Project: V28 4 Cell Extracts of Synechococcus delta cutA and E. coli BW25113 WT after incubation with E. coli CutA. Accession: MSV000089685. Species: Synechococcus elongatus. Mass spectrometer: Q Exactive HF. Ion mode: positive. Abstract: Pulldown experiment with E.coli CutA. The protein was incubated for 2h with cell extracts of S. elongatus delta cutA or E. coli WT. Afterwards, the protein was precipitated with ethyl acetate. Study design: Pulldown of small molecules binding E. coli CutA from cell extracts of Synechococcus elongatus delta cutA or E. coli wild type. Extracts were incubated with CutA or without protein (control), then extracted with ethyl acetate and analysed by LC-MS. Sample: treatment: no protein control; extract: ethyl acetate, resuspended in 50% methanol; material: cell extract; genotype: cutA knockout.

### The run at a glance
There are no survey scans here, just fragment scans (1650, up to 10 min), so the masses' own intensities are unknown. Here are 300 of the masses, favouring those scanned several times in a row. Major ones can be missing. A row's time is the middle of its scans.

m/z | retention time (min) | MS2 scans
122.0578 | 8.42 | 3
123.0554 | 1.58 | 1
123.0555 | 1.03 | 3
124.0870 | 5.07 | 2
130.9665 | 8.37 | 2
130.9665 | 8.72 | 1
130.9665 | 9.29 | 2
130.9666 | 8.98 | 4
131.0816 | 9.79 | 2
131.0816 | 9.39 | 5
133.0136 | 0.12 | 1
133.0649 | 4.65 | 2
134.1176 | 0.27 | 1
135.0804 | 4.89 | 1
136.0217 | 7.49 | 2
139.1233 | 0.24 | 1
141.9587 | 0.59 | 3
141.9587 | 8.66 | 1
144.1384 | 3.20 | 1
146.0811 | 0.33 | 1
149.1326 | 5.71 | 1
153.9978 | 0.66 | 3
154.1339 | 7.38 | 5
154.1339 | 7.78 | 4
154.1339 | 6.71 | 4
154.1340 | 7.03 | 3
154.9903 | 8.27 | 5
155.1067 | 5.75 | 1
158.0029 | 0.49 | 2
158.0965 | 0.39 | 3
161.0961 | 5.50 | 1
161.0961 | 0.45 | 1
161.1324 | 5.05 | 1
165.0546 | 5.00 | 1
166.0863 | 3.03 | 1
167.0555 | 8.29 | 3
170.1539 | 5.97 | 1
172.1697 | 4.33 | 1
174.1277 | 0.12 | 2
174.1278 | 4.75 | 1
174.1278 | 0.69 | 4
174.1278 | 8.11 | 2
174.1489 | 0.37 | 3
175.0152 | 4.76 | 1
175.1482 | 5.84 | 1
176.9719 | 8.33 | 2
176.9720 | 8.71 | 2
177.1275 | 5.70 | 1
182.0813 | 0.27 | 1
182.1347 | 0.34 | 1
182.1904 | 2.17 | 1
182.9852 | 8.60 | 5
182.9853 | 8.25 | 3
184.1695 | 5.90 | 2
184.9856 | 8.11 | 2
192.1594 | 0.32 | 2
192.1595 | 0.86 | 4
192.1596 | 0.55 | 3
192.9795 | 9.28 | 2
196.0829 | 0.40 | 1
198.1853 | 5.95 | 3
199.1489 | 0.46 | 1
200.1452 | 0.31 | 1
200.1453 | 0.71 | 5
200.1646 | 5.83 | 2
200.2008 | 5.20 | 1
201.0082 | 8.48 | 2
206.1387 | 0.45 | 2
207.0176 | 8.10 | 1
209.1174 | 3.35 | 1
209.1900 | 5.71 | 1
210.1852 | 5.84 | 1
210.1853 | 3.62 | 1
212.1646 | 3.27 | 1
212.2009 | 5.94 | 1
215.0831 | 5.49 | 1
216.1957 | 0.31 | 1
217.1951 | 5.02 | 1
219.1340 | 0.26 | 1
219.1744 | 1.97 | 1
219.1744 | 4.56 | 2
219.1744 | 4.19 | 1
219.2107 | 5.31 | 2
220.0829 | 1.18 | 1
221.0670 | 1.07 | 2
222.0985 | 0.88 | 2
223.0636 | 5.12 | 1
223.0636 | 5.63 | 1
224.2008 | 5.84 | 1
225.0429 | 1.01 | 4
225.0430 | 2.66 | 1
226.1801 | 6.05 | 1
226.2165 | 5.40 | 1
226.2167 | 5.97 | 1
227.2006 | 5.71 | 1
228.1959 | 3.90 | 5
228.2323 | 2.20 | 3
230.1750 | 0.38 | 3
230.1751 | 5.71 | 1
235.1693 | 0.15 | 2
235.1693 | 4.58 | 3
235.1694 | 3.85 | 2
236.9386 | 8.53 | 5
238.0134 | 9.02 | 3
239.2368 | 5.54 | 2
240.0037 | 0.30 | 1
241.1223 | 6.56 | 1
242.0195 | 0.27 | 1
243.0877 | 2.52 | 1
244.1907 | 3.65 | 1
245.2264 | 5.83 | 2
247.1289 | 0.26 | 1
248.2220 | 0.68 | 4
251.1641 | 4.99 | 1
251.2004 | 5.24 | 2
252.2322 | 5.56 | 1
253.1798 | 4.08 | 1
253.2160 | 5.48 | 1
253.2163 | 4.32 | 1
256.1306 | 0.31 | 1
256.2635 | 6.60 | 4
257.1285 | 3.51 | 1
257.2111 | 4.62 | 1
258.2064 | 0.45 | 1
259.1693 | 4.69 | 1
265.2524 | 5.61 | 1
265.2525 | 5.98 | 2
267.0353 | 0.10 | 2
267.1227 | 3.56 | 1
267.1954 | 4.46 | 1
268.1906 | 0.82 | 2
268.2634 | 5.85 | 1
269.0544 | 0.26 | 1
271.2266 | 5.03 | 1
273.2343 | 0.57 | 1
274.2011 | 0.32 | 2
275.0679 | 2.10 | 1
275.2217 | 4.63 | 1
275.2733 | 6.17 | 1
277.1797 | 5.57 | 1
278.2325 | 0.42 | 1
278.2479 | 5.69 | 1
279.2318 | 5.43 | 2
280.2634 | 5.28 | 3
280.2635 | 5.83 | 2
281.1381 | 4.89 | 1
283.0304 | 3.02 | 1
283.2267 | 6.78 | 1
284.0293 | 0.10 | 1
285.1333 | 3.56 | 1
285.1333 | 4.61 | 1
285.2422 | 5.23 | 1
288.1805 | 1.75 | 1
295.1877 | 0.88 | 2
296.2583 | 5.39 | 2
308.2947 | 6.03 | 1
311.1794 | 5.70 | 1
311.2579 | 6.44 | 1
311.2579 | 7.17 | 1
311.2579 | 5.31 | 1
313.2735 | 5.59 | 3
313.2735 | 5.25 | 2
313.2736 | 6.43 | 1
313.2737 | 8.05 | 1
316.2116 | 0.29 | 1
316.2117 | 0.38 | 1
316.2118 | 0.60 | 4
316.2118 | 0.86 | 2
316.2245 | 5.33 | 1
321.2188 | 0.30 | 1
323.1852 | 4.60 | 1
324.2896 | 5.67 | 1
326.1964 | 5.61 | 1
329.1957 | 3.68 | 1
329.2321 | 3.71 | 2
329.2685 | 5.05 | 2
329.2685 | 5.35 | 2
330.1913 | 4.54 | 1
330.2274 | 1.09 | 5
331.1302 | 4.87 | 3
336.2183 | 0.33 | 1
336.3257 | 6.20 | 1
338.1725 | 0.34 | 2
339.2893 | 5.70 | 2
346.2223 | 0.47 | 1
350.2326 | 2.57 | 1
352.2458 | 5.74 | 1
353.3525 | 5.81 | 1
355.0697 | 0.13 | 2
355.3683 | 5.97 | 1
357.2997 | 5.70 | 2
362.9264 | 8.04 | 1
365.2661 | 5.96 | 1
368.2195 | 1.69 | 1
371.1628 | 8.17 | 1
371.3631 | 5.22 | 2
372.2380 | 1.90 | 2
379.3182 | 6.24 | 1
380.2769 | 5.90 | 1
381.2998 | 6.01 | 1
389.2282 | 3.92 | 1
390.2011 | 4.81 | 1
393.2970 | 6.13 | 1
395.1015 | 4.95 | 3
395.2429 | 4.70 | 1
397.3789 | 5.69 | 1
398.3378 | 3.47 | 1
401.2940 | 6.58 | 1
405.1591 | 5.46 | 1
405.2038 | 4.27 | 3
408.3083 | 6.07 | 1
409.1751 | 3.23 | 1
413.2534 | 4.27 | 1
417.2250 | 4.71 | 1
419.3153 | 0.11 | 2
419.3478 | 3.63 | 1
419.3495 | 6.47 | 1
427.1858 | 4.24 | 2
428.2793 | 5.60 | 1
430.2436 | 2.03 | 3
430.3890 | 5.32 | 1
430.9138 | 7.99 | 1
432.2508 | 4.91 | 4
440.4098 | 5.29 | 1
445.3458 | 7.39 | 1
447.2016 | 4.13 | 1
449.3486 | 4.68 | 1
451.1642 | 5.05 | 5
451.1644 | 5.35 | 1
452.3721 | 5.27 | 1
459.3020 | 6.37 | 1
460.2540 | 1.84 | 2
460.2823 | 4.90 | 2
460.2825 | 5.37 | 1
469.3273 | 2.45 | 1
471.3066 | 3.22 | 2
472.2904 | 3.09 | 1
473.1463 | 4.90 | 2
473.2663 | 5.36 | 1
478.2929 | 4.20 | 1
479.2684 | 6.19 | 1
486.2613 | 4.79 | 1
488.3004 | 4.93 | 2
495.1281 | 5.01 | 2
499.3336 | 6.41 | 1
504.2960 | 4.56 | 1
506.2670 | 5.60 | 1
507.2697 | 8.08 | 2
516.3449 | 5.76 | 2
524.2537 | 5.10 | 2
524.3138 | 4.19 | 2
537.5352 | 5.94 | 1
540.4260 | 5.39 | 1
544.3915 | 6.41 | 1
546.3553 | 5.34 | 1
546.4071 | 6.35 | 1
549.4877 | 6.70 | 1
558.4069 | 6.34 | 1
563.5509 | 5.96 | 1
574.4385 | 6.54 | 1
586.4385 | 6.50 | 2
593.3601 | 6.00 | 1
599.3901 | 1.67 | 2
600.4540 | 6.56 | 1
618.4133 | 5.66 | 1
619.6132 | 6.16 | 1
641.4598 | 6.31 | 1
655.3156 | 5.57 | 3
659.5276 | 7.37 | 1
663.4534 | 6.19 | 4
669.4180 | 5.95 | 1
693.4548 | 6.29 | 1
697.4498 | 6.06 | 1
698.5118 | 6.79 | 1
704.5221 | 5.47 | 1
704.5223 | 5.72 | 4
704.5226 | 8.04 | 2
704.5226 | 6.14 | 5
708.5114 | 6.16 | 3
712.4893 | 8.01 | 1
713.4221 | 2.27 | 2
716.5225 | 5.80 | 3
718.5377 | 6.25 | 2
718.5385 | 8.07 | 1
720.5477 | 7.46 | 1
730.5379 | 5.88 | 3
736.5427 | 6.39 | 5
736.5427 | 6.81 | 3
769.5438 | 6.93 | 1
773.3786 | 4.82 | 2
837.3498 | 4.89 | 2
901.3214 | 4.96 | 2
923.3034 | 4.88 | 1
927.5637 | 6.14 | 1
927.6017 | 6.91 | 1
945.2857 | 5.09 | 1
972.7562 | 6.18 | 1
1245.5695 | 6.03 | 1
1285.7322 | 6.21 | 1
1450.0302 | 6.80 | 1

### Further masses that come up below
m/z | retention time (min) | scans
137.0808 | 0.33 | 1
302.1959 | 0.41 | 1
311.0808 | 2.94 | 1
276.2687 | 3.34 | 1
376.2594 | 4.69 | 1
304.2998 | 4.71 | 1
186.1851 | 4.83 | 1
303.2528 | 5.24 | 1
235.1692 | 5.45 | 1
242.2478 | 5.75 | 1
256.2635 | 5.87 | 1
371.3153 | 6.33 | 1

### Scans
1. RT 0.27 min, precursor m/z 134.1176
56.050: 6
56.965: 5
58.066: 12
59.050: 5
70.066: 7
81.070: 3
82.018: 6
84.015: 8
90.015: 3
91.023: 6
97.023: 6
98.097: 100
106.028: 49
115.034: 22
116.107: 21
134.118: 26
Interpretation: [M+H]+ of C6H15NO2; best candidate, uncertain: Diisopropanolamine, CC(O)CNCC(C)O. This spectrum alone may not be enough to confirm it. Estimated probability 0.63.
Possible structures for C6H15NO2 [M+H]+ (probability): Diisopropanolamine, CC(O)CNCC(C)O (0.63); not listed (0.37)
Assigned peaks: 56.050 C3H6N+; 58.066 C3H8N+ (C3H8O2 lost); 59.050 C3H7O+ (C3H9NO lost); 70.066 C4H8N+; 98.097 C6H12N+ (2 H2O lost); 116.107 C6H14NO+ (H2O lost); 134.118 C6H16NO2+ (precursor)

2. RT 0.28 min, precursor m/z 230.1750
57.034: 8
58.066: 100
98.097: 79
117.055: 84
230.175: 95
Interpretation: [M+H]+ of C12H23NO3; best candidate, uncertain: CC1(C)CC2(CC(C)(C)N1)OCC(CO)O2. Estimated probability 0.70.
Possible structures for C12H23NO3 [M+H]+ (probability): CC1(C)CC2(CC(C)(C)N1)OCC(CO)O2 (0.70); 8,8,10,10-tetramethyl-1,5-dioxa-9-azaspiro[5.5]undecan-3-ol, CC1(C)CC2(CC(C)(C)N1)OCC(O)CO2 (0.07); not listed (0.23)
Assigned peaks: 57.034 C3H5O+; 58.066 C3H8N+; 98.097 C6H12N+; 117.055 C5H9O3+; 230.175 C12H24NO3+ (precursor)

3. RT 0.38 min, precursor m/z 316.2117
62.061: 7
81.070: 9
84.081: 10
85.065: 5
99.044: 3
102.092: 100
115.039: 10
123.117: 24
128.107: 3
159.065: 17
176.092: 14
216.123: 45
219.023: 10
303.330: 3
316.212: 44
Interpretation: [M+H]+ of C16H29NO5; best candidate, uncertain: COC(=O)CCC(=O)OCCN1C(C)(C)CC(O)CC1(C)C. Estimated probability 0.61. Class: Fatty Acyls.
Possible structures for C16H29NO5 [M+H]+ (probability): COC(=O)CCC(=O)OCCN1C(C)(C)CC(O)CC1(C)C (0.61); C=C(CC(=O)OC)OOCCN1C(C)(C)CC(O)CC1(C)C (0.07); COC(=O)CCC(=O)OCCN1C(C)(C)CCC(O)C1(C)C (0.05); not listed (0.27)
Assigned peaks: 62.061 C2H8NO+; 81.070 C6H9+; 84.081 C5H10N+; 85.065 C5H9O+; 102.092 C5H12NO+; 115.039 C5H7O3+; 123.117 C9H15+; 159.065 C7H11O4+; 176.092 C7H14NO4+; 216.123 C10H18NO4+; 316.212 C16H30NO5+ (precursor)

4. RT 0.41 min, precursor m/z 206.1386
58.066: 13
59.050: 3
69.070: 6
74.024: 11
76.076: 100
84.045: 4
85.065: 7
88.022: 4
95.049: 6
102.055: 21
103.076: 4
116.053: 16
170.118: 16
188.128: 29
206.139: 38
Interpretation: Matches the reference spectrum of Dexpanthenol. Formula C9H19NO4, ion [M+H]+, structure CC(C)(CO)C(O)C(=O)NCCCO. Isomers are not excluded. Belongs to Lipids and lipid-like molecules > Fatty Acyls.
Assigned peaks: 58.066 C3H8N+; 59.050 C3H7O+; 69.070 C5H9+; 74.024 C2H4NO2+; 76.076 C3H10NO+; 84.045 C4H6NO+; 85.065 C5H9O+; 95.049 C6H7O+; 102.055 C4H8NO2+ (piece *C(=O)NCCCO); 103.076 C5H11O2+ (piece *C(O)C(C)(C)CO); 170.118 C9H16NO2+ (2 H2O lost); 188.128 C9H18NO3+ (H2O lost); 206.139 C9H20NO4+ (precursor)

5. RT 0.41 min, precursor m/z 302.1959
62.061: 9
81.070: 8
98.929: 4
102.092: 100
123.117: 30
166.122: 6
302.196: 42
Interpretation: [M+H]+ of C15H27NO5; best candidate, uncertain: CC1(C)CC(OC(=O)CCC(=O)O)CC(C)(C)N1CCO. Estimated probability 0.64.
Possible structures for C15H27NO5 [M+H]+ (probability): CC1(C)CC(OC(=O)CCC(=O)O)CC(C)(C)N1CCO (0.64); CC1(C)CC(O)CC(C)(C)N1CCOC(=O)CCC(=O)O (0.05); CCON1C(C)(C)CC(OC(=O)CCC(=O)O)CC1(C)C (0.04); CC(O)N1C(C)(C)CC(OC(=O)CCC(=O)O)CC1(C)C (0.03); not listed (0.24)
Assigned peaks: 62.061 C2H8NO+; 81.070 C6H9+; 102.092 C5H12NO+; 123.117 C9H15+; 302.196 C15H28NO5+ (precursor)

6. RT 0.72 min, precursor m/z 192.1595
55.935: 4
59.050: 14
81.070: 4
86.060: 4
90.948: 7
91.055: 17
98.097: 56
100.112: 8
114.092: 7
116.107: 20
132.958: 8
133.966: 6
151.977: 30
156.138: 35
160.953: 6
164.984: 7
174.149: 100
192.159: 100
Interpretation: C9H21NO3, [M+H]+: Triisopropanolamine or an isomer (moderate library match). CC(O)CN(CC(C)O)CC(C)O.
Assigned peaks: 59.050 C3H7O+; 81.070 C6H9+; 98.097 C6H12N+; 114.092 C6H12NO+; 116.107 C6H14NO+ (C3H8O2 lost); 156.138 C9H18NO+ (2 H2O lost); 174.149 C9H20NO2+ (H2O lost); 192.159 C9H22NO3+ (precursor)

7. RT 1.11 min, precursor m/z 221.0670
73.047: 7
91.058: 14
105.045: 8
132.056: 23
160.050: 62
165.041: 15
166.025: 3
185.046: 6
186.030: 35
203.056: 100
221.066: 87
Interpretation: C9H8N4O3, seen as [M+H]+; assigned to 6-propionylpteridine-2,4(1H,3H)-dione, CCC(=O)c1cnc2[nH]c(=O)[nH]c(=O)c2n1. Estimated probability 0.91. Class: Pteridines and derivatives.
Possible structures for C9H8N4O3 [M+H]+ (probability): 6-propionylpteridine-2,4(1H,3H)-dione, CCC(=O)c1cnc2[nH]c(=O)[nH]c(=O)c2n1 (0.91); not listed (0.09)
Assigned peaks: 105.045 C6H5N2+; 132.056 C7H6N3+ (C2H3NO3 lost); 160.050 C8H6N3O+ (CH3NO2 lost); 165.041 C6H5N4O2+ (piece *c1cnc2[nH]c(=O)[nH]c(=O)c2n1); 185.046 C9H5N4O+ (2 H2O lost); 203.056 C9H7N4O2+ (H2O lost); 221.066 C9H9N4O3+ (precursor)

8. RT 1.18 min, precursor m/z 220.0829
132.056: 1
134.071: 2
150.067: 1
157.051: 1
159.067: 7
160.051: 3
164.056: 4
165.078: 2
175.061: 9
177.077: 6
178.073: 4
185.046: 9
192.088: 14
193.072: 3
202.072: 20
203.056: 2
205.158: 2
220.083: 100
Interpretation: [M+H]+ of C9H9N5O2; probably 2-amino-6-propanoyl-3H-pteridin-4-one, CCC(=O)c1cnc2nc(N)[nH]c(=O)c2n1 or a near isomer. Estimated probability 0.71. Class: Pteridines and derivatives.
Possible structures for C9H9N5O2 [M+H]+ (probability): 2-amino-6-propanoyl-3H-pteridin-4-one, CCC(=O)c1cnc2nc(N)[nH]c(=O)c2n1 (0.47); Nc1nc2n[nH]c(CC#CCO)c2c(=O)[nH]1 (0.07); not listed (0.46)
Assigned peaks: 132.056 C7H6N3+ (C2H4N2O2 lost); 134.071 C7H8N3+ (C2H2N2O2 lost); 150.067 C7H8N3O+ (C2H2N2O lost); 157.051 C8H5N4+ (CH5NO2 lost); 159.067 C8H7N4+ (CH3NO2 lost); 160.051 C8H6N3O+ (CH4N2O lost); 165.078 C7H9N4O+ (C2HNO lost); 175.061 C8H7N4O+ (CH3NO lost); 177.077 C8H9N4O+ (HNCO lost); 178.073 C7H8N5O+ (C2H2O lost); 185.046 C9H5N4O+ (H2O + NH3 lost); 192.088 C8H10N5O+ (CO lost); 202.072 C9H8N5O+ (H2O lost); 203.056 C9H7N4O2+ (NH3 lost); 220.083 C9H10N5O2+ (precursor)

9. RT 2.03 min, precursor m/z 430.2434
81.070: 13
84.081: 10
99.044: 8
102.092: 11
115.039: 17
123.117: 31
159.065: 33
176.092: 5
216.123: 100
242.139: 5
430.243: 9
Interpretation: [M+H]+ of C21H35NO8, probably COC(=O)CCC(=O)OCCN1C(C)(C)CC(OC(=O)CCC(=O)OC)CC1(C)C. Estimated probability 0.78. Class: Carboxylic acids and derivatives.
Possible structures for C21H35NO8 [M+H]+ (probability): COC(=O)CCC(=O)OCCN1C(C)(C)CC(OC(=O)CCC(=O)OC)CC1(C)C (0.78); not listed (0.22)
Assigned peaks: 81.070 C6H9+; 84.081 C5H10N+ tetrahydropyridinium (piperidine type); 99.044 C5H7O2+; 102.092 C5H12NO+; 115.039 C5H7O3+ (piece *C(=O)CCC(=O)OC); 123.117 C9H15+; 159.065 C7H11O4+ (piece *CCOC(=O)CCC(=O)OC); 176.092 C7H14NO4+; 216.123 C10H18NO4+; 242.139 C12H20NO4+; 430.243 C21H36NO8+ (precursor)

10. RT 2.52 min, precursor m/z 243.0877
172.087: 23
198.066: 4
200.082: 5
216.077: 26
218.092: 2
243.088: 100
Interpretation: C12H10N4O2, seen as [M+H]+; assigned to lumichrome, Cc1cc2nc3[nH]c(=O)[nH]c(=O)c3nc2cc1C. Estimated probability 0.95. Class: Pteridines and derivatives.
Possible structures for C12H10N4O2 [M+H]+ (probability): lumichrome, Cc1cc2nc3[nH]c(=O)[nH]c(=O)c3nc2cc1C (0.95); not listed (0.05)
Assigned peaks: 172.087 C10H10N3+ (C2HNO2 lost); 198.066 C11H8N3O+ (CH3NO lost); 200.082 C11H10N3O+ (HNCO lost); 216.077 C11H10N3O2+ (HCN lost); 243.088 C12H11N4O2+ (precursor)

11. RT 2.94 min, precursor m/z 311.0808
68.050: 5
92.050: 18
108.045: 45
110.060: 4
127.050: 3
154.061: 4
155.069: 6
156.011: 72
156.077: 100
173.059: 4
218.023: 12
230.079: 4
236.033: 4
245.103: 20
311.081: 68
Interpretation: Sulfadimethoxine, C12H14N4O4S, [M+H]+, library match (level 2). SMILES COc1cc(NS(=O)(=O)c2ccc(N)cc2)nc(OC)n1 Ambiguous: Sulfadoxine (COc1ncnc(NS(=O)(=O)c2ccc(N)cc2)c1OC) fits too. (Benzenoids / Benzene and substituted derivatives).
Assigned peaks: 68.050 C4H6N+; 92.050 C6H6N+; 108.045 C6H6NO+; 110.060 C6H8NO+; 127.050 C5H7N2O2+; 154.061 C6H8N3O2+; 156.011 C6H6NO2S+; 156.077 C6H10N3O2+; 218.023 C6H8N3O4S+ (C6H7N lost); 245.103 C12H13N4O2+ (H2O2S lost); 311.081 C12H15N4O4S+ (precursor)

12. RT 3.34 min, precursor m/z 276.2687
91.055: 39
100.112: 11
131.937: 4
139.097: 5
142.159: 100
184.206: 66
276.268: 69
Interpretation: [M]+ of C19H34N; best candidate, uncertain: Benzyl-tributylammonium, CCCC[N+](CCCC)(CCCC)Cc1ccccc1. Estimated probability 0.59. Class: Benzene and substituted derivatives.
Possible structures for C19H34N [M]+ (probability): Benzyl-tributylammonium, CCCC[N+](CCCC)(CCCC)Cc1ccccc1 (0.59); not listed (0.41)
Assigned peaks: 91.055 C7H7+; 100.112 C6H14N+; 142.159 C9H20N+; 184.206 C12H26N+ (C7H8 lost); 276.268 C19H34N+ (precursor)

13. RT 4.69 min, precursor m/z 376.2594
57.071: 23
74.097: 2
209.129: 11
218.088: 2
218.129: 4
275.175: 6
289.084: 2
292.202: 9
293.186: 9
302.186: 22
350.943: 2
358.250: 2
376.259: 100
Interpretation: [M+H]+ of C21H33N3O3, probably CC(C)(C)C(=O)Nc1cc(NC(=O)C(C)(C)C)cc(NC(=O)C(C)(C)C)c1. Estimated probability 0.73. Class: Benzene and substituted derivatives.
Possible structures for C21H33N3O3 [M+H]+ (probability): CC(C)(C)C(=O)Nc1cc(NC(=O)C(C)(C)C)cc(NC(=O)C(C)(C)C)c1 (0.73); not listed (0.27)
Assigned peaks: 57.071 C4H9+ (piece *C(C)(C)C); 74.097 C4H12N+; 209.129 C11H17N2O2+; 218.129 C12H16N3O+; 292.202 C16H26N3O2+ (piece *Nc1cc(NC(=O)C(C)(C)C)cc(NC(=O)C(C)(C)C)c1); 358.250 C21H32N3O2+ (H2O lost); 376.259 C21H34N3O3+ (precursor)

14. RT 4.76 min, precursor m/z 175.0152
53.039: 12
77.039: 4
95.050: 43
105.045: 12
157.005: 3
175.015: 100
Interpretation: [M+H]+ of Phenylphosphoric acid (C6H7O4P); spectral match. O=P(O)(O)Oc1ccccc1. Compound class: Organic acids and derivatives / Organic phosphoric acids and derivatives.
Assigned peaks: 53.039 C4H5+; 77.039 C6H5+ phenyl; 95.050 C6H7O+ (piece *Oc1ccccc1); 157.005 C6H6O3P+ (H2O lost); 175.015 C6H8O4P+ (precursor)

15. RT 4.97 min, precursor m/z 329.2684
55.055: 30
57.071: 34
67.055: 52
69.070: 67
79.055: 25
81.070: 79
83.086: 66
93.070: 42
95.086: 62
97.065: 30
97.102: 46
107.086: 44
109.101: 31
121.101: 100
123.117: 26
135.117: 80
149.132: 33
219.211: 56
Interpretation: Lipid MG 16:1 (C19H36O4, [M+H]+); chains and positions are not fixed. Estimated probability 0.98.
Assigned peaks: 55.055 C4H7+; 57.071 C4H9+; 67.055 C5H7+; 69.070 C5H9+; 79.055 C6H7+; 81.070 C6H9+; 83.086 C6H11+; 93.070 C7H9+; 95.086 C7H11+; 97.065 C6H9O+; 97.102 C7H13+; 107.086 C8H11+; 109.101 C8H13+; 121.101 C9H13+; 123.117 C9H15+; 135.117 C10H15+; 149.132 C11H17+; 219.211 C16H27+

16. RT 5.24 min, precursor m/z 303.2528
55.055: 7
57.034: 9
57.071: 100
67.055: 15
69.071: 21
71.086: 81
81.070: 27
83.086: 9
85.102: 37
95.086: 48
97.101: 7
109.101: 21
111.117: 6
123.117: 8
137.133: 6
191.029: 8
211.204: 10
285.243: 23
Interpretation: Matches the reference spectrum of MG 14:0: C17H34O4, ion [M+H]+. Belongs to monoacylglycerol.
Assigned peaks: 55.055 C4H7+; 57.034 C3H5O+; 57.071 C4H9+; 67.055 C5H7+; 69.071 C5H9+; 71.086 C5H11+; 81.070 C6H9+; 83.086 C6H11+; 85.102 C6H13+; 95.086 C7H11+; 97.101 C7H13+; 109.101 C8H13+; 111.117 C8H15+; 123.117 C9H15+; 137.133 C10H17+; 285.243 C17H33O3+ (H2O lost)

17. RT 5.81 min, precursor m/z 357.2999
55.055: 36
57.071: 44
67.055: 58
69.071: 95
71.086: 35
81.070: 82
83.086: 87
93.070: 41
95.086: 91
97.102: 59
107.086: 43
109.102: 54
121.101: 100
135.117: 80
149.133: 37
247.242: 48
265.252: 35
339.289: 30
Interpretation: Tentatively the lipid MG 18:1 (C21H40O4, [M+H]+). Estimated probability 0.51.
Assigned peaks: 55.055 C4H7+; 57.071 C4H9+; 67.055 C5H7+; 69.071 C5H9+; 71.086 C5H11+; 81.070 C6H9+; 83.086 C6H11+; 93.070 C7H9+; 95.086 C7H11+; 97.102 C7H13+; 107.086 C8H11+; 109.102 C8H13+; 121.101 C9H13+; 135.117 C10H15+; 149.133 C11H17+; 247.242 C18H31+; 339.289 C21H39O3+ (H2O lost)

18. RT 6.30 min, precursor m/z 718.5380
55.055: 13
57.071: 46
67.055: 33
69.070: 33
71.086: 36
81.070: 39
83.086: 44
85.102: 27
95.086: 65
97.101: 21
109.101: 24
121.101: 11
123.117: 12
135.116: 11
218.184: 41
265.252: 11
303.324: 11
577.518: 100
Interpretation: PE 34:1, C39H76NO8P, [M+H]+; phosphatidylethanolamine by its class-specific fragments. Sum composition; the individual chains are not resolved.
Assigned peaks: 55.055 C4H7+; 57.071 C4H9+; 67.055 C5H7+; 69.070 C5H9+; 71.086 C5H11+; 81.070 C6H9+; 83.086 C6H11+; 85.102 C6H13+; 95.086 C7H11+; 97.101 C7H13+; 109.101 C8H13+; 121.101 C9H13+; 123.117 C9H15+; 135.116 C10H15+

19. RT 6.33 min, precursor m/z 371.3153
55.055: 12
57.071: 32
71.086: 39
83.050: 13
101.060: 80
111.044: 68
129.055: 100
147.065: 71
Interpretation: C22H42O4, seen as [M+H]+. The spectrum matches Di(2-ethylhexyl) adipate, CCCCC(CC)COC(=O)CCCCC(=O)OCC(CC)CCCC (MSI level 2). (Fatty Acyls).
Assigned peaks: 55.055 C4H7+; 57.071 C4H9+ (piece *CCCC); 71.086 C5H11+; 83.050 C5H7O+; 101.060 C5H9O2+; 111.044 C6H7O2+; 129.055 C6H9O3+; 147.065 C6H11O4+

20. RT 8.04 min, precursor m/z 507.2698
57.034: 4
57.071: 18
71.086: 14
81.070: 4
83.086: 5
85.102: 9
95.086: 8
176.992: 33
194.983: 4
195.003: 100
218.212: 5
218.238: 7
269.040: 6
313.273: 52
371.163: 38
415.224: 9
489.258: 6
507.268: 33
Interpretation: Likely the lipid LPG 16:0 (C22H45O9P, [M+Na]+). Estimated probability 0.89.
Assigned peaks: 57.034 C3H5O+; 57.071 C4H9+; 71.086 C5H11+; 81.070 C6H9+; 83.086 C6H11+; 85.102 C6H13+; 95.086 C7H11+; 176.992 C3H7NaO5P+; 195.003 C3H9NaO6P+; 415.224 C19H37NaO6P+ (C3H8O3 lost); 507.268 C22H45NaO9P+ (precursor)

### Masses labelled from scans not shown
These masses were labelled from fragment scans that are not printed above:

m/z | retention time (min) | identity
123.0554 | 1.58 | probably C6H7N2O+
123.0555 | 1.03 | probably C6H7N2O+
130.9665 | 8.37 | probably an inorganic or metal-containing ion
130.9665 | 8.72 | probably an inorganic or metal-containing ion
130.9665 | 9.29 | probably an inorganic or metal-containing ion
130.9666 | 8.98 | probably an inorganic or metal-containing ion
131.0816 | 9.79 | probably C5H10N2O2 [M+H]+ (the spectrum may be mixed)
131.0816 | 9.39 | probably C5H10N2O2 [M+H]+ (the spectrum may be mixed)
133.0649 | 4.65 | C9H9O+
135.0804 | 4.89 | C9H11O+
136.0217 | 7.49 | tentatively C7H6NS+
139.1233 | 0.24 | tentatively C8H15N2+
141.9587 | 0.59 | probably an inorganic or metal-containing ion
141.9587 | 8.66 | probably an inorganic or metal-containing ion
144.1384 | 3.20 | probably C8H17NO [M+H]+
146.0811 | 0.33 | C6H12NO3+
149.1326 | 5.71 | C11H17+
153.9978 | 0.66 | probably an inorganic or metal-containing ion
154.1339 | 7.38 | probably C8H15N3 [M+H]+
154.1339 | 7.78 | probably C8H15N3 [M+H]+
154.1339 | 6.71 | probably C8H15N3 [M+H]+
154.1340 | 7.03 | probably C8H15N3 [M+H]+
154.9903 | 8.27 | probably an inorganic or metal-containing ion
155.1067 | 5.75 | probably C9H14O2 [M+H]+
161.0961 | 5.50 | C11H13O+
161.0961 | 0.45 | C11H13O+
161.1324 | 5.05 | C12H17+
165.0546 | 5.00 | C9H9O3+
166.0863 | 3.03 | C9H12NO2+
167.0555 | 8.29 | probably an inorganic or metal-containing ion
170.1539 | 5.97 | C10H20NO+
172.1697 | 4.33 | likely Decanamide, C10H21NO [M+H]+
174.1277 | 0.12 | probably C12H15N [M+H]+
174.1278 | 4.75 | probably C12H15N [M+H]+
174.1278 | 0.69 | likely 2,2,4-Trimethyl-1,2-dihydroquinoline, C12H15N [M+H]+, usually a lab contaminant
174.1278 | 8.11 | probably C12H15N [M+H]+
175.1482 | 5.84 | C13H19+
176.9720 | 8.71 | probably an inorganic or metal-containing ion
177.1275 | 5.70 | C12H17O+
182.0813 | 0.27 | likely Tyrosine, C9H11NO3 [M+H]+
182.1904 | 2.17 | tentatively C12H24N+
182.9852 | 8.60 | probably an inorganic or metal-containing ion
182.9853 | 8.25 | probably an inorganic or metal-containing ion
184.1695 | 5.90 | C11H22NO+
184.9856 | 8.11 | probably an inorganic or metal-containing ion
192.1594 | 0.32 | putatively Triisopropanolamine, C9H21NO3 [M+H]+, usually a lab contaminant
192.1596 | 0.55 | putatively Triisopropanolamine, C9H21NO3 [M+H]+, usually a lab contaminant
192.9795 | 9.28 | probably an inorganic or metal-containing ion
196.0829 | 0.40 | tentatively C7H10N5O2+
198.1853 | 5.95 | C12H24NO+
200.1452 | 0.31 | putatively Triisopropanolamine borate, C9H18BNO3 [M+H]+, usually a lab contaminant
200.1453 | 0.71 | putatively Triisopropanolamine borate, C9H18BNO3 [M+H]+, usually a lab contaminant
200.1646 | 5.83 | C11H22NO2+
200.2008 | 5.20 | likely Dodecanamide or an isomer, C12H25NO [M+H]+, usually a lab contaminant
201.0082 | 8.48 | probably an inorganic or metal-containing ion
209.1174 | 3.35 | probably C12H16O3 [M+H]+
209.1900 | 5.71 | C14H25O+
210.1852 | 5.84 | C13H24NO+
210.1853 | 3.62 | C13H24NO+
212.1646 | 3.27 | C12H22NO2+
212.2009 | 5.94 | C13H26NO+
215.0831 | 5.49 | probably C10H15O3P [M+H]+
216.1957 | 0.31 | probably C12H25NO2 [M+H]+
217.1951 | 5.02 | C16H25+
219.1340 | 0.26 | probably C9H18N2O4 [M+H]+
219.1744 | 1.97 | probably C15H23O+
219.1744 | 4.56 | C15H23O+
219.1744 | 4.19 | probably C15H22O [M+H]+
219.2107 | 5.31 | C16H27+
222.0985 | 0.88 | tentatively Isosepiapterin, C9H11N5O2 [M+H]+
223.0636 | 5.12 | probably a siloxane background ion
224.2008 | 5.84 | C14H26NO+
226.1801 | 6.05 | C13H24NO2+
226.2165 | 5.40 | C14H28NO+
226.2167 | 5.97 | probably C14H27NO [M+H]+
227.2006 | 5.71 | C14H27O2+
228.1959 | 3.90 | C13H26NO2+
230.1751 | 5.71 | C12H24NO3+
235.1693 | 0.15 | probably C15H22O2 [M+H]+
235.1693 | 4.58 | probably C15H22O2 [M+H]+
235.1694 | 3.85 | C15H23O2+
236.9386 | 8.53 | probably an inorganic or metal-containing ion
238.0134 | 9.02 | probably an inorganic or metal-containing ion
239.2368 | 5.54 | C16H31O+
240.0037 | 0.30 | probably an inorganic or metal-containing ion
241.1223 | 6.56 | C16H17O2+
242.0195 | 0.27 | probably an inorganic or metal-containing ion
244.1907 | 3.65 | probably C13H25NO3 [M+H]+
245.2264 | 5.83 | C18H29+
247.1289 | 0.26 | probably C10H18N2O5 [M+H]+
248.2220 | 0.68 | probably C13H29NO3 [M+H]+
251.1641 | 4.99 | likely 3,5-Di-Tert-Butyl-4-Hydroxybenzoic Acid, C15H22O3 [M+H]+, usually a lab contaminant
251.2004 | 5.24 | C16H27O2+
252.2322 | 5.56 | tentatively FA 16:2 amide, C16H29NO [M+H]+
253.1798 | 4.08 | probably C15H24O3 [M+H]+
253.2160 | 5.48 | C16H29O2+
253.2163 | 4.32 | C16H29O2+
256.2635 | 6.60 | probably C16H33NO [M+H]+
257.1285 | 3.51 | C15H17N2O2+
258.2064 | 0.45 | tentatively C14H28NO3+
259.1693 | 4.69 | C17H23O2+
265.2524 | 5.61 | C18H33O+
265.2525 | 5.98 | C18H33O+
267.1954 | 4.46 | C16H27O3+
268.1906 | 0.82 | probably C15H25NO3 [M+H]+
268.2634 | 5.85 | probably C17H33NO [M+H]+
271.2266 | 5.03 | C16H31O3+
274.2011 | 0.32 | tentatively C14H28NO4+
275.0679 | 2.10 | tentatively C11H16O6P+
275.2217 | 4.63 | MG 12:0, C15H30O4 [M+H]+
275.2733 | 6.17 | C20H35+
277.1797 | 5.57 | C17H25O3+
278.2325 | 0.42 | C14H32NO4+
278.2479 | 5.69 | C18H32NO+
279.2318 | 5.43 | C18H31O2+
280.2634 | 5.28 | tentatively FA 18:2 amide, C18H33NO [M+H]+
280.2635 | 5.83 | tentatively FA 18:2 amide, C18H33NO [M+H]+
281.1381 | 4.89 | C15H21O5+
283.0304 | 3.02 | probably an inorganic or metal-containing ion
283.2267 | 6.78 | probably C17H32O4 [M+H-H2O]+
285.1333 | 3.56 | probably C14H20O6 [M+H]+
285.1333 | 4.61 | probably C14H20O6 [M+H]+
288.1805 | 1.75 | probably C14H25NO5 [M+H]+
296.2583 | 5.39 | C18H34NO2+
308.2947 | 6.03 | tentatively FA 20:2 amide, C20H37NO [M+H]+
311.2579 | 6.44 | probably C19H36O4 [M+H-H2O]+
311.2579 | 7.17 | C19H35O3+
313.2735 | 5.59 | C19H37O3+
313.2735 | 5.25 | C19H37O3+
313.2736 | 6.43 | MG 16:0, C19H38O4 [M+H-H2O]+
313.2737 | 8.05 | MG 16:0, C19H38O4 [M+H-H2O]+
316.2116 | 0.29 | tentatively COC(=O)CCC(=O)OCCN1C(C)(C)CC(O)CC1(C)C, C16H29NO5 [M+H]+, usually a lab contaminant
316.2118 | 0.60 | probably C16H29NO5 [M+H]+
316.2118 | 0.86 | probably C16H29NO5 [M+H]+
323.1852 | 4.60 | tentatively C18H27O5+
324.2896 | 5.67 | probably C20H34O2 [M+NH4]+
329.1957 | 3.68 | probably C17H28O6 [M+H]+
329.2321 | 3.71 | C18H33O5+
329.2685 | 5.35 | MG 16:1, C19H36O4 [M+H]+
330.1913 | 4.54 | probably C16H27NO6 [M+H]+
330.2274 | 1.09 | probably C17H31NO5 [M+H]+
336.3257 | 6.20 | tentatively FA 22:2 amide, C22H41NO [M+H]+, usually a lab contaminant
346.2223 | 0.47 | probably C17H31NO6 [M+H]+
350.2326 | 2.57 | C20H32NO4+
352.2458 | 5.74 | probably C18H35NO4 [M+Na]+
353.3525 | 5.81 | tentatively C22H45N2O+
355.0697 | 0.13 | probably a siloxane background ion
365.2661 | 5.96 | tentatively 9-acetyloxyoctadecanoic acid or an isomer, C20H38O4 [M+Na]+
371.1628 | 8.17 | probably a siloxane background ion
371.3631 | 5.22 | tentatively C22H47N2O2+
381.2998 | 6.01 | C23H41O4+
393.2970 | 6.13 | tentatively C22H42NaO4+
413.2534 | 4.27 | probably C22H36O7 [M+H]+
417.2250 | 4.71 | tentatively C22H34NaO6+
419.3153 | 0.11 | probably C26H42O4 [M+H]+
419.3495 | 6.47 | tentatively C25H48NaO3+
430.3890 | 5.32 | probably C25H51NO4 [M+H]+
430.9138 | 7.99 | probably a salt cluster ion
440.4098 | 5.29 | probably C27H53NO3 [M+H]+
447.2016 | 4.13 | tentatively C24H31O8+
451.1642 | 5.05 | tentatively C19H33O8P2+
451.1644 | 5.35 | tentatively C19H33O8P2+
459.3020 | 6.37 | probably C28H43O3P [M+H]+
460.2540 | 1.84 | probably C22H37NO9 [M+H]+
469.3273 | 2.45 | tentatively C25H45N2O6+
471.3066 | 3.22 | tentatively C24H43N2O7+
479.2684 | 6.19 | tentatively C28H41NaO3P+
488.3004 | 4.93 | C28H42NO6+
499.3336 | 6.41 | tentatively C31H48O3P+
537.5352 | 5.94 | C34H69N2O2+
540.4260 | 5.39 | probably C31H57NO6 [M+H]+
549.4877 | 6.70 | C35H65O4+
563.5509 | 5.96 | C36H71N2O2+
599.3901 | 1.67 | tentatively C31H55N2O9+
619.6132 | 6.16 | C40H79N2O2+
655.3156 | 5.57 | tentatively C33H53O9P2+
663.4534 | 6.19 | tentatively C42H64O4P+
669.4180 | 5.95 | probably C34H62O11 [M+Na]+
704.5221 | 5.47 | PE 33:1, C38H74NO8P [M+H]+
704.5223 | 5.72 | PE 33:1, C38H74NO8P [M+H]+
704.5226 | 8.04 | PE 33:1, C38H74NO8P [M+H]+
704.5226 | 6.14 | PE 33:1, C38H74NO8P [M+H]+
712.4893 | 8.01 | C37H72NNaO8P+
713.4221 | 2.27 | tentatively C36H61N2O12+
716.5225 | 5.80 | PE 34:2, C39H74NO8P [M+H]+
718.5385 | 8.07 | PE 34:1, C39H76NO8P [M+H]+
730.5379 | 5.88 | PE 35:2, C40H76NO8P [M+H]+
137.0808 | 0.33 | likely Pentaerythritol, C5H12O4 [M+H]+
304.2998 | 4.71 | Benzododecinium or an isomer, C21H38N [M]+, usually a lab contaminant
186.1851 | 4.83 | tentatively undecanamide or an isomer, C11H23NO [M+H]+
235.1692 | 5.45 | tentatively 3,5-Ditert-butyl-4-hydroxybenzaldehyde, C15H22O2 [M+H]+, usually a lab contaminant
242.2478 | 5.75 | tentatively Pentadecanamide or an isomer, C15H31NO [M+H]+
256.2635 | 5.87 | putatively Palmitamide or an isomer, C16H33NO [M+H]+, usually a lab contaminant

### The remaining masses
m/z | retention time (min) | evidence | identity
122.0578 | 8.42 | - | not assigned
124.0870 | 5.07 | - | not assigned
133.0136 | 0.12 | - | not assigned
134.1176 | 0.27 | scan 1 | tentatively Diisopropanolamine, C6H15NO2 [M+H]+, usually a lab contaminant
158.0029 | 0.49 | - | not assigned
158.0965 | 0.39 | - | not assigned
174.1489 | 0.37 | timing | probably [M+H-H2O]+ of the molecule that gives 192.1594 (putatively Triisopropanolamine), usually a lab contaminant
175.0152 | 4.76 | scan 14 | putatively Phenylphosphoric acid, C6H7O4P [M+H]+
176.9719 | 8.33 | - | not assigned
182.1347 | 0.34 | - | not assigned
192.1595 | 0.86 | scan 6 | tentatively Triisopropanolamine or an isomer, C9H21NO3 [M+H]+, usually a lab contaminant
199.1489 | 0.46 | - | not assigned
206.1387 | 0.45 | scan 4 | putatively Dexpanthenol, C9H19NO4 [M+H]+
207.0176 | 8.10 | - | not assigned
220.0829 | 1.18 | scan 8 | likely 2-amino-6-propanoyl-3H-pteridin-4-one or an isomer, C9H9N5O2 [M+H]+
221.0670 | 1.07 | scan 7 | 6-propionylpteridine-2,4(1H,3H)-dione, C9H8N4O3 [M+H]+
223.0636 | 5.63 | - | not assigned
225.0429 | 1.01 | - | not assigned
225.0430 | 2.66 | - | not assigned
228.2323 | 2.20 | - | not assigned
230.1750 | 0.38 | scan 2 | tentatively CC1(C)CC2(CC(C)(C)N1)OCC(CO)O2, C12H23NO3 [M+H]+
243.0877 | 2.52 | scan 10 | lumichrome, C12H10N4O2 [M+H]+
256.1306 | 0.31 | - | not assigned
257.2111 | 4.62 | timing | probably [M+H-H2O]+ of the molecule that gives 275.2217 (MG 12:0)
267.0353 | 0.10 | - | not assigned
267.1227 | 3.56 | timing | probably [M+H-H2O]+ of the molecule that gives 285.1333 (C14H20O6)
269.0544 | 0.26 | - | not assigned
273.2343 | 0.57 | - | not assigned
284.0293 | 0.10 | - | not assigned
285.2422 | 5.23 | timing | probably [M+H-H2O]+ of the molecule that gives 303.2528 (putatively MG 14:0)
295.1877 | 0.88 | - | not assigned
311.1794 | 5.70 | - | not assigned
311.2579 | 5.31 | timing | probably [M+H-H2O]+ of the molecule that gives 329.2685 (MG 16:1)
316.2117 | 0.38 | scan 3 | tentatively COC(=O)CCC(=O)OCCN1C(C)(C)CC(O)CC1(C)C, C16H29NO5 [M+H]+, usually a lab contaminant
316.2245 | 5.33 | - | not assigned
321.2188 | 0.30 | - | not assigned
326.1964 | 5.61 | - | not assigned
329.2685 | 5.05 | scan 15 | MG 16:1, C19H36O4 [M+H]+
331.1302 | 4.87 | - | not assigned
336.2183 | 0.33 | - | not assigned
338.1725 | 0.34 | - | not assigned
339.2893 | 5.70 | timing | probably [M+H-H2O]+ of the molecule that gives 357.2997 (tentatively MG 18:1)
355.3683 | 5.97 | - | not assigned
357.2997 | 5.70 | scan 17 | tentatively MG 18:1, C21H40O4 [M+H]+
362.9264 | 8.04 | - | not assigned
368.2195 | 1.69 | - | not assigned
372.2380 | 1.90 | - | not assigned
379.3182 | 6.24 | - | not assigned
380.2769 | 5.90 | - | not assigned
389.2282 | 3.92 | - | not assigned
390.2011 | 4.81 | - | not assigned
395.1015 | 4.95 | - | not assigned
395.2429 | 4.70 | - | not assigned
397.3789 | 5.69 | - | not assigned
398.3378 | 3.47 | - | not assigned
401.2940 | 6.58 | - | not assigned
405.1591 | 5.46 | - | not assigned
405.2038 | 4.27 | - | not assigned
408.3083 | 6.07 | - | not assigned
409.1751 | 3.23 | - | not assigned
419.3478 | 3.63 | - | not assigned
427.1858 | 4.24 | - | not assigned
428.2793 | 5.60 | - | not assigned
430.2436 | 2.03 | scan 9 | likely COC(=O)CCC(=O)OCCN1C(C)(C)CC(OC(=O)CCC(=O)OC)CC1(C)C, C21H35NO8 [M+H]+, usually a lab contaminant
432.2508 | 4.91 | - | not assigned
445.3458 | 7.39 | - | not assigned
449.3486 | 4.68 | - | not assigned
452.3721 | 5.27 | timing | probably [M+Na]+ of the molecule that gives 430.3890 (C25H51NO4)
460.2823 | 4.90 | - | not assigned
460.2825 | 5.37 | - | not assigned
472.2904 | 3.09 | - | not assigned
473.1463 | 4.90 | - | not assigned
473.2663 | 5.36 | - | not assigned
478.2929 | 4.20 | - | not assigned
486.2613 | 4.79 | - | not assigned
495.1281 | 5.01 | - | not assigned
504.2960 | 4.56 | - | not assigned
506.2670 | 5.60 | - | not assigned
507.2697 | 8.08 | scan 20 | likely LPG 16:0, C22H45O9P [M+Na]+
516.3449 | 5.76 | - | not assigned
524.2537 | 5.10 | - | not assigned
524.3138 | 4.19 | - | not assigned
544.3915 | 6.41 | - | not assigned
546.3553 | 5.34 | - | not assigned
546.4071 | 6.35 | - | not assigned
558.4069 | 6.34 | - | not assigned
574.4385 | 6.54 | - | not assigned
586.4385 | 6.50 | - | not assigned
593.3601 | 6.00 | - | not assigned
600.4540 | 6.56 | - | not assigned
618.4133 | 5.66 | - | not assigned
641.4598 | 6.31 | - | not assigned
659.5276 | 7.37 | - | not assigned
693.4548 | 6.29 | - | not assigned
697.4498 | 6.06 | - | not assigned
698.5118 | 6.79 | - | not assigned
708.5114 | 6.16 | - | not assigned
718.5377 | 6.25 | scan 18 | PE 34:1, C39H76NO8P [M+H]+
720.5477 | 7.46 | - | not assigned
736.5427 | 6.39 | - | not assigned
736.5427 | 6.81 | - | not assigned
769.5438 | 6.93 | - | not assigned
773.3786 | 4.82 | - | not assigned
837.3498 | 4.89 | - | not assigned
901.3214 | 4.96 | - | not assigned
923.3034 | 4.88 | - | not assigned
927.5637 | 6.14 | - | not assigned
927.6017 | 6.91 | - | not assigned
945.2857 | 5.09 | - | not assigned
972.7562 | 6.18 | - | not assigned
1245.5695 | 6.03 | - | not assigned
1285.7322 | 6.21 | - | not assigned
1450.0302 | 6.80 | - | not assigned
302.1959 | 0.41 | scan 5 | tentatively CC1(C)CC(OC(=O)CCC(=O)O)CC(C)(C)N1CCO, C15H27NO5 [M+H]+, usually a lab contaminant
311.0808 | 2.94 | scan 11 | putatively Sulfadimethoxine or an isomer, C12H14N4O4S [M+H]+, often an added standard
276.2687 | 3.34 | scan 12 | tentatively Benzyl-tributylammonium, C19H34N [M]+, usually a lab contaminant
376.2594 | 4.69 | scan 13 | likely CC(C)(C)C(=O)Nc1cc(NC(=O)C(C)(C)C)cc(NC(=O)C(C)(C)C)c1, C21H33N3O3 [M+H]+, usually a lab contaminant
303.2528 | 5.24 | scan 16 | putatively MG 14:0, C17H34O4 [M+H]+
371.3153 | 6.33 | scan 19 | putatively Di(2-ethylhexyl) adipate, C22H42O4 [M+H]+, usually a lab contaminant

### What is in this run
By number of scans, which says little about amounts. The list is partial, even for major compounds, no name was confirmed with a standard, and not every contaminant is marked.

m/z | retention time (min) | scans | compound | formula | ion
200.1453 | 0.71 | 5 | putatively Triisopropanolamine borate, usually a lab contaminant | C9H18BNO3 | [M+H]+
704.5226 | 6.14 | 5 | PE 33:1 | C38H74NO8P | [M+H]+
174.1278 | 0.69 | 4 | likely 2,2,4-Trimethyl-1,2-dihydroquinoline, usually a lab contaminant | C12H15N | [M+H]+
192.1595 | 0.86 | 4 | tentatively Triisopropanolamine or an isomer, usually a lab contaminant | C9H21NO3 | [M+H]+
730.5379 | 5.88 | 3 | PE 35:2 | C40H76NO8P | [M+H]+
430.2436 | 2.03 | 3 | likely COC(=O)CCC(=O)OCCN1C(C)(C)CC(OC(=O)CCC(=O)OC)CC1(C)C, usually a lab contaminant | C21H35NO8 | [M+H]+
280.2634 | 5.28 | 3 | tentatively FA 18:2 amide | C18H33NO | [M+H]+
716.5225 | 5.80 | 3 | PE 34:2 | C39H74NO8P | [M+H]+
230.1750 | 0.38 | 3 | tentatively CC1(C)CC2(CC(C)(C)N1)OCC(CO)O2 | C12H23NO3 | [M+H]+
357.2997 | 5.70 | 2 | tentatively MG 18:1 | C21H40O4 | [M+H]+
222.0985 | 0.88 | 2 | tentatively Isosepiapterin | C9H11N5O2 | [M+H]+
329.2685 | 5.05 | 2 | MG 16:1 | C19H36O4 | [M+H]+
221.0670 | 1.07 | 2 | 6-propionylpteridine-2,4(1H,3H)-dione | C9H8N4O3 | [M+H]+
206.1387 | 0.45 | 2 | putatively Dexpanthenol | C9H19NO4 | [M+H]+
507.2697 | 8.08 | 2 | likely LPG 16:0 | C22H45O9P | [M+Na]+
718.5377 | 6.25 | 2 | PE 34:1 | C39H76NO8P | [M+H]+
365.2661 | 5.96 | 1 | tentatively 9-acetyloxyoctadecanoic acid or an isomer | C20H38O4 | [M+Na]+
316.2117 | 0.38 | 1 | tentatively COC(=O)CCC(=O)OCCN1C(C)(C)CC(O)CC1(C)C, usually a lab contaminant | C16H29NO5 | [M+H]+
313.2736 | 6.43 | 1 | MG 16:0 | C19H38O4 | [M+H-H2O]+
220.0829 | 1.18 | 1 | likely 2-amino-6-propanoyl-3H-pteridin-4-one or an isomer | C9H9N5O2 | [M+H]+
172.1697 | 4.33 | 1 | likely Decanamide | C10H21NO | [M+H]+
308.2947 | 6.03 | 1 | tentatively FA 20:2 amide | C20H37NO | [M+H]+
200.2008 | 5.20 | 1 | likely Dodecanamide or an isomer, usually a lab contaminant | C12H25NO | [M+H]+
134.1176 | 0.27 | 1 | tentatively Diisopropanolamine, usually a lab contaminant | C6H15NO2 | [M+H]+
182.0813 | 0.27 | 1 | likely Tyrosine | C9H11NO3 | [M+H]+
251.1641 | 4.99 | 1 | likely 3,5-Di-Tert-Butyl-4-Hydroxybenzoic Acid, usually a lab contaminant | C15H22O3 | [M+H]+
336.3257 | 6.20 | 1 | tentatively FA 22:2 amide, usually a lab contaminant | C22H41NO | [M+H]+
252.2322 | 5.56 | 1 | tentatively FA 16:2 amide | C16H29NO | [M+H]+
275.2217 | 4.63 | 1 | MG 12:0 | C15H30O4 | [M+H]+
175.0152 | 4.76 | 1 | putatively Phenylphosphoric acid | C6H7O4P | [M+H]+
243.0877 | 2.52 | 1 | lumichrome | C12H10N4O2 | [M+H]+
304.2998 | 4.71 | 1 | Benzododecinium or an isomer, usually a lab contaminant | C21H38N | [M]+
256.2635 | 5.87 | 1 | putatively Palmitamide or an isomer, usually a lab contaminant | C16H33NO | [M+H]+
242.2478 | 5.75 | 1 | tentatively Pentadecanamide or an isomer | C15H31NO | [M+H]+
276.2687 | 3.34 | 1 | tentatively Benzyl-tributylammonium, usually a lab contaminant | C19H34N | [M]+
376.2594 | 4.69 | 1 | likely CC(C)(C)C(=O)Nc1cc(NC(=O)C(C)(C)C)cc(NC(=O)C(C)(C)C)c1, usually a lab contaminant | C21H33N3O3 | [M+H]+
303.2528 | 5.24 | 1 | putatively MG 14:0 | C17H34O4 | [M+H]+
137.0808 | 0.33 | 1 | likely Pentaerythritol | C5H12O4 | [M+H]+
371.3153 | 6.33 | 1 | putatively Di(2-ethylhexyl) adipate, usually a lab contaminant | C22H42O4 | [M+H]+
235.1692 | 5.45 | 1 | tentatively 3,5-Ditert-butyl-4-hydroxybenzaldehyde, usually a lab contaminant | C15H22O2 | [M+H]+
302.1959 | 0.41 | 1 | tentatively CC1(C)CC(OC(=O)CCC(=O)O)CC(C)(C)N1CCO, usually a lab contaminant | C15H27NO5 | [M+H]+
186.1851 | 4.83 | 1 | tentatively undecanamide or an isomer | C11H23NO | [M+H]+
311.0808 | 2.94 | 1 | putatively Sulfadimethoxine or an isomer, often an added standard | C12H14N4O4S | [M+H]+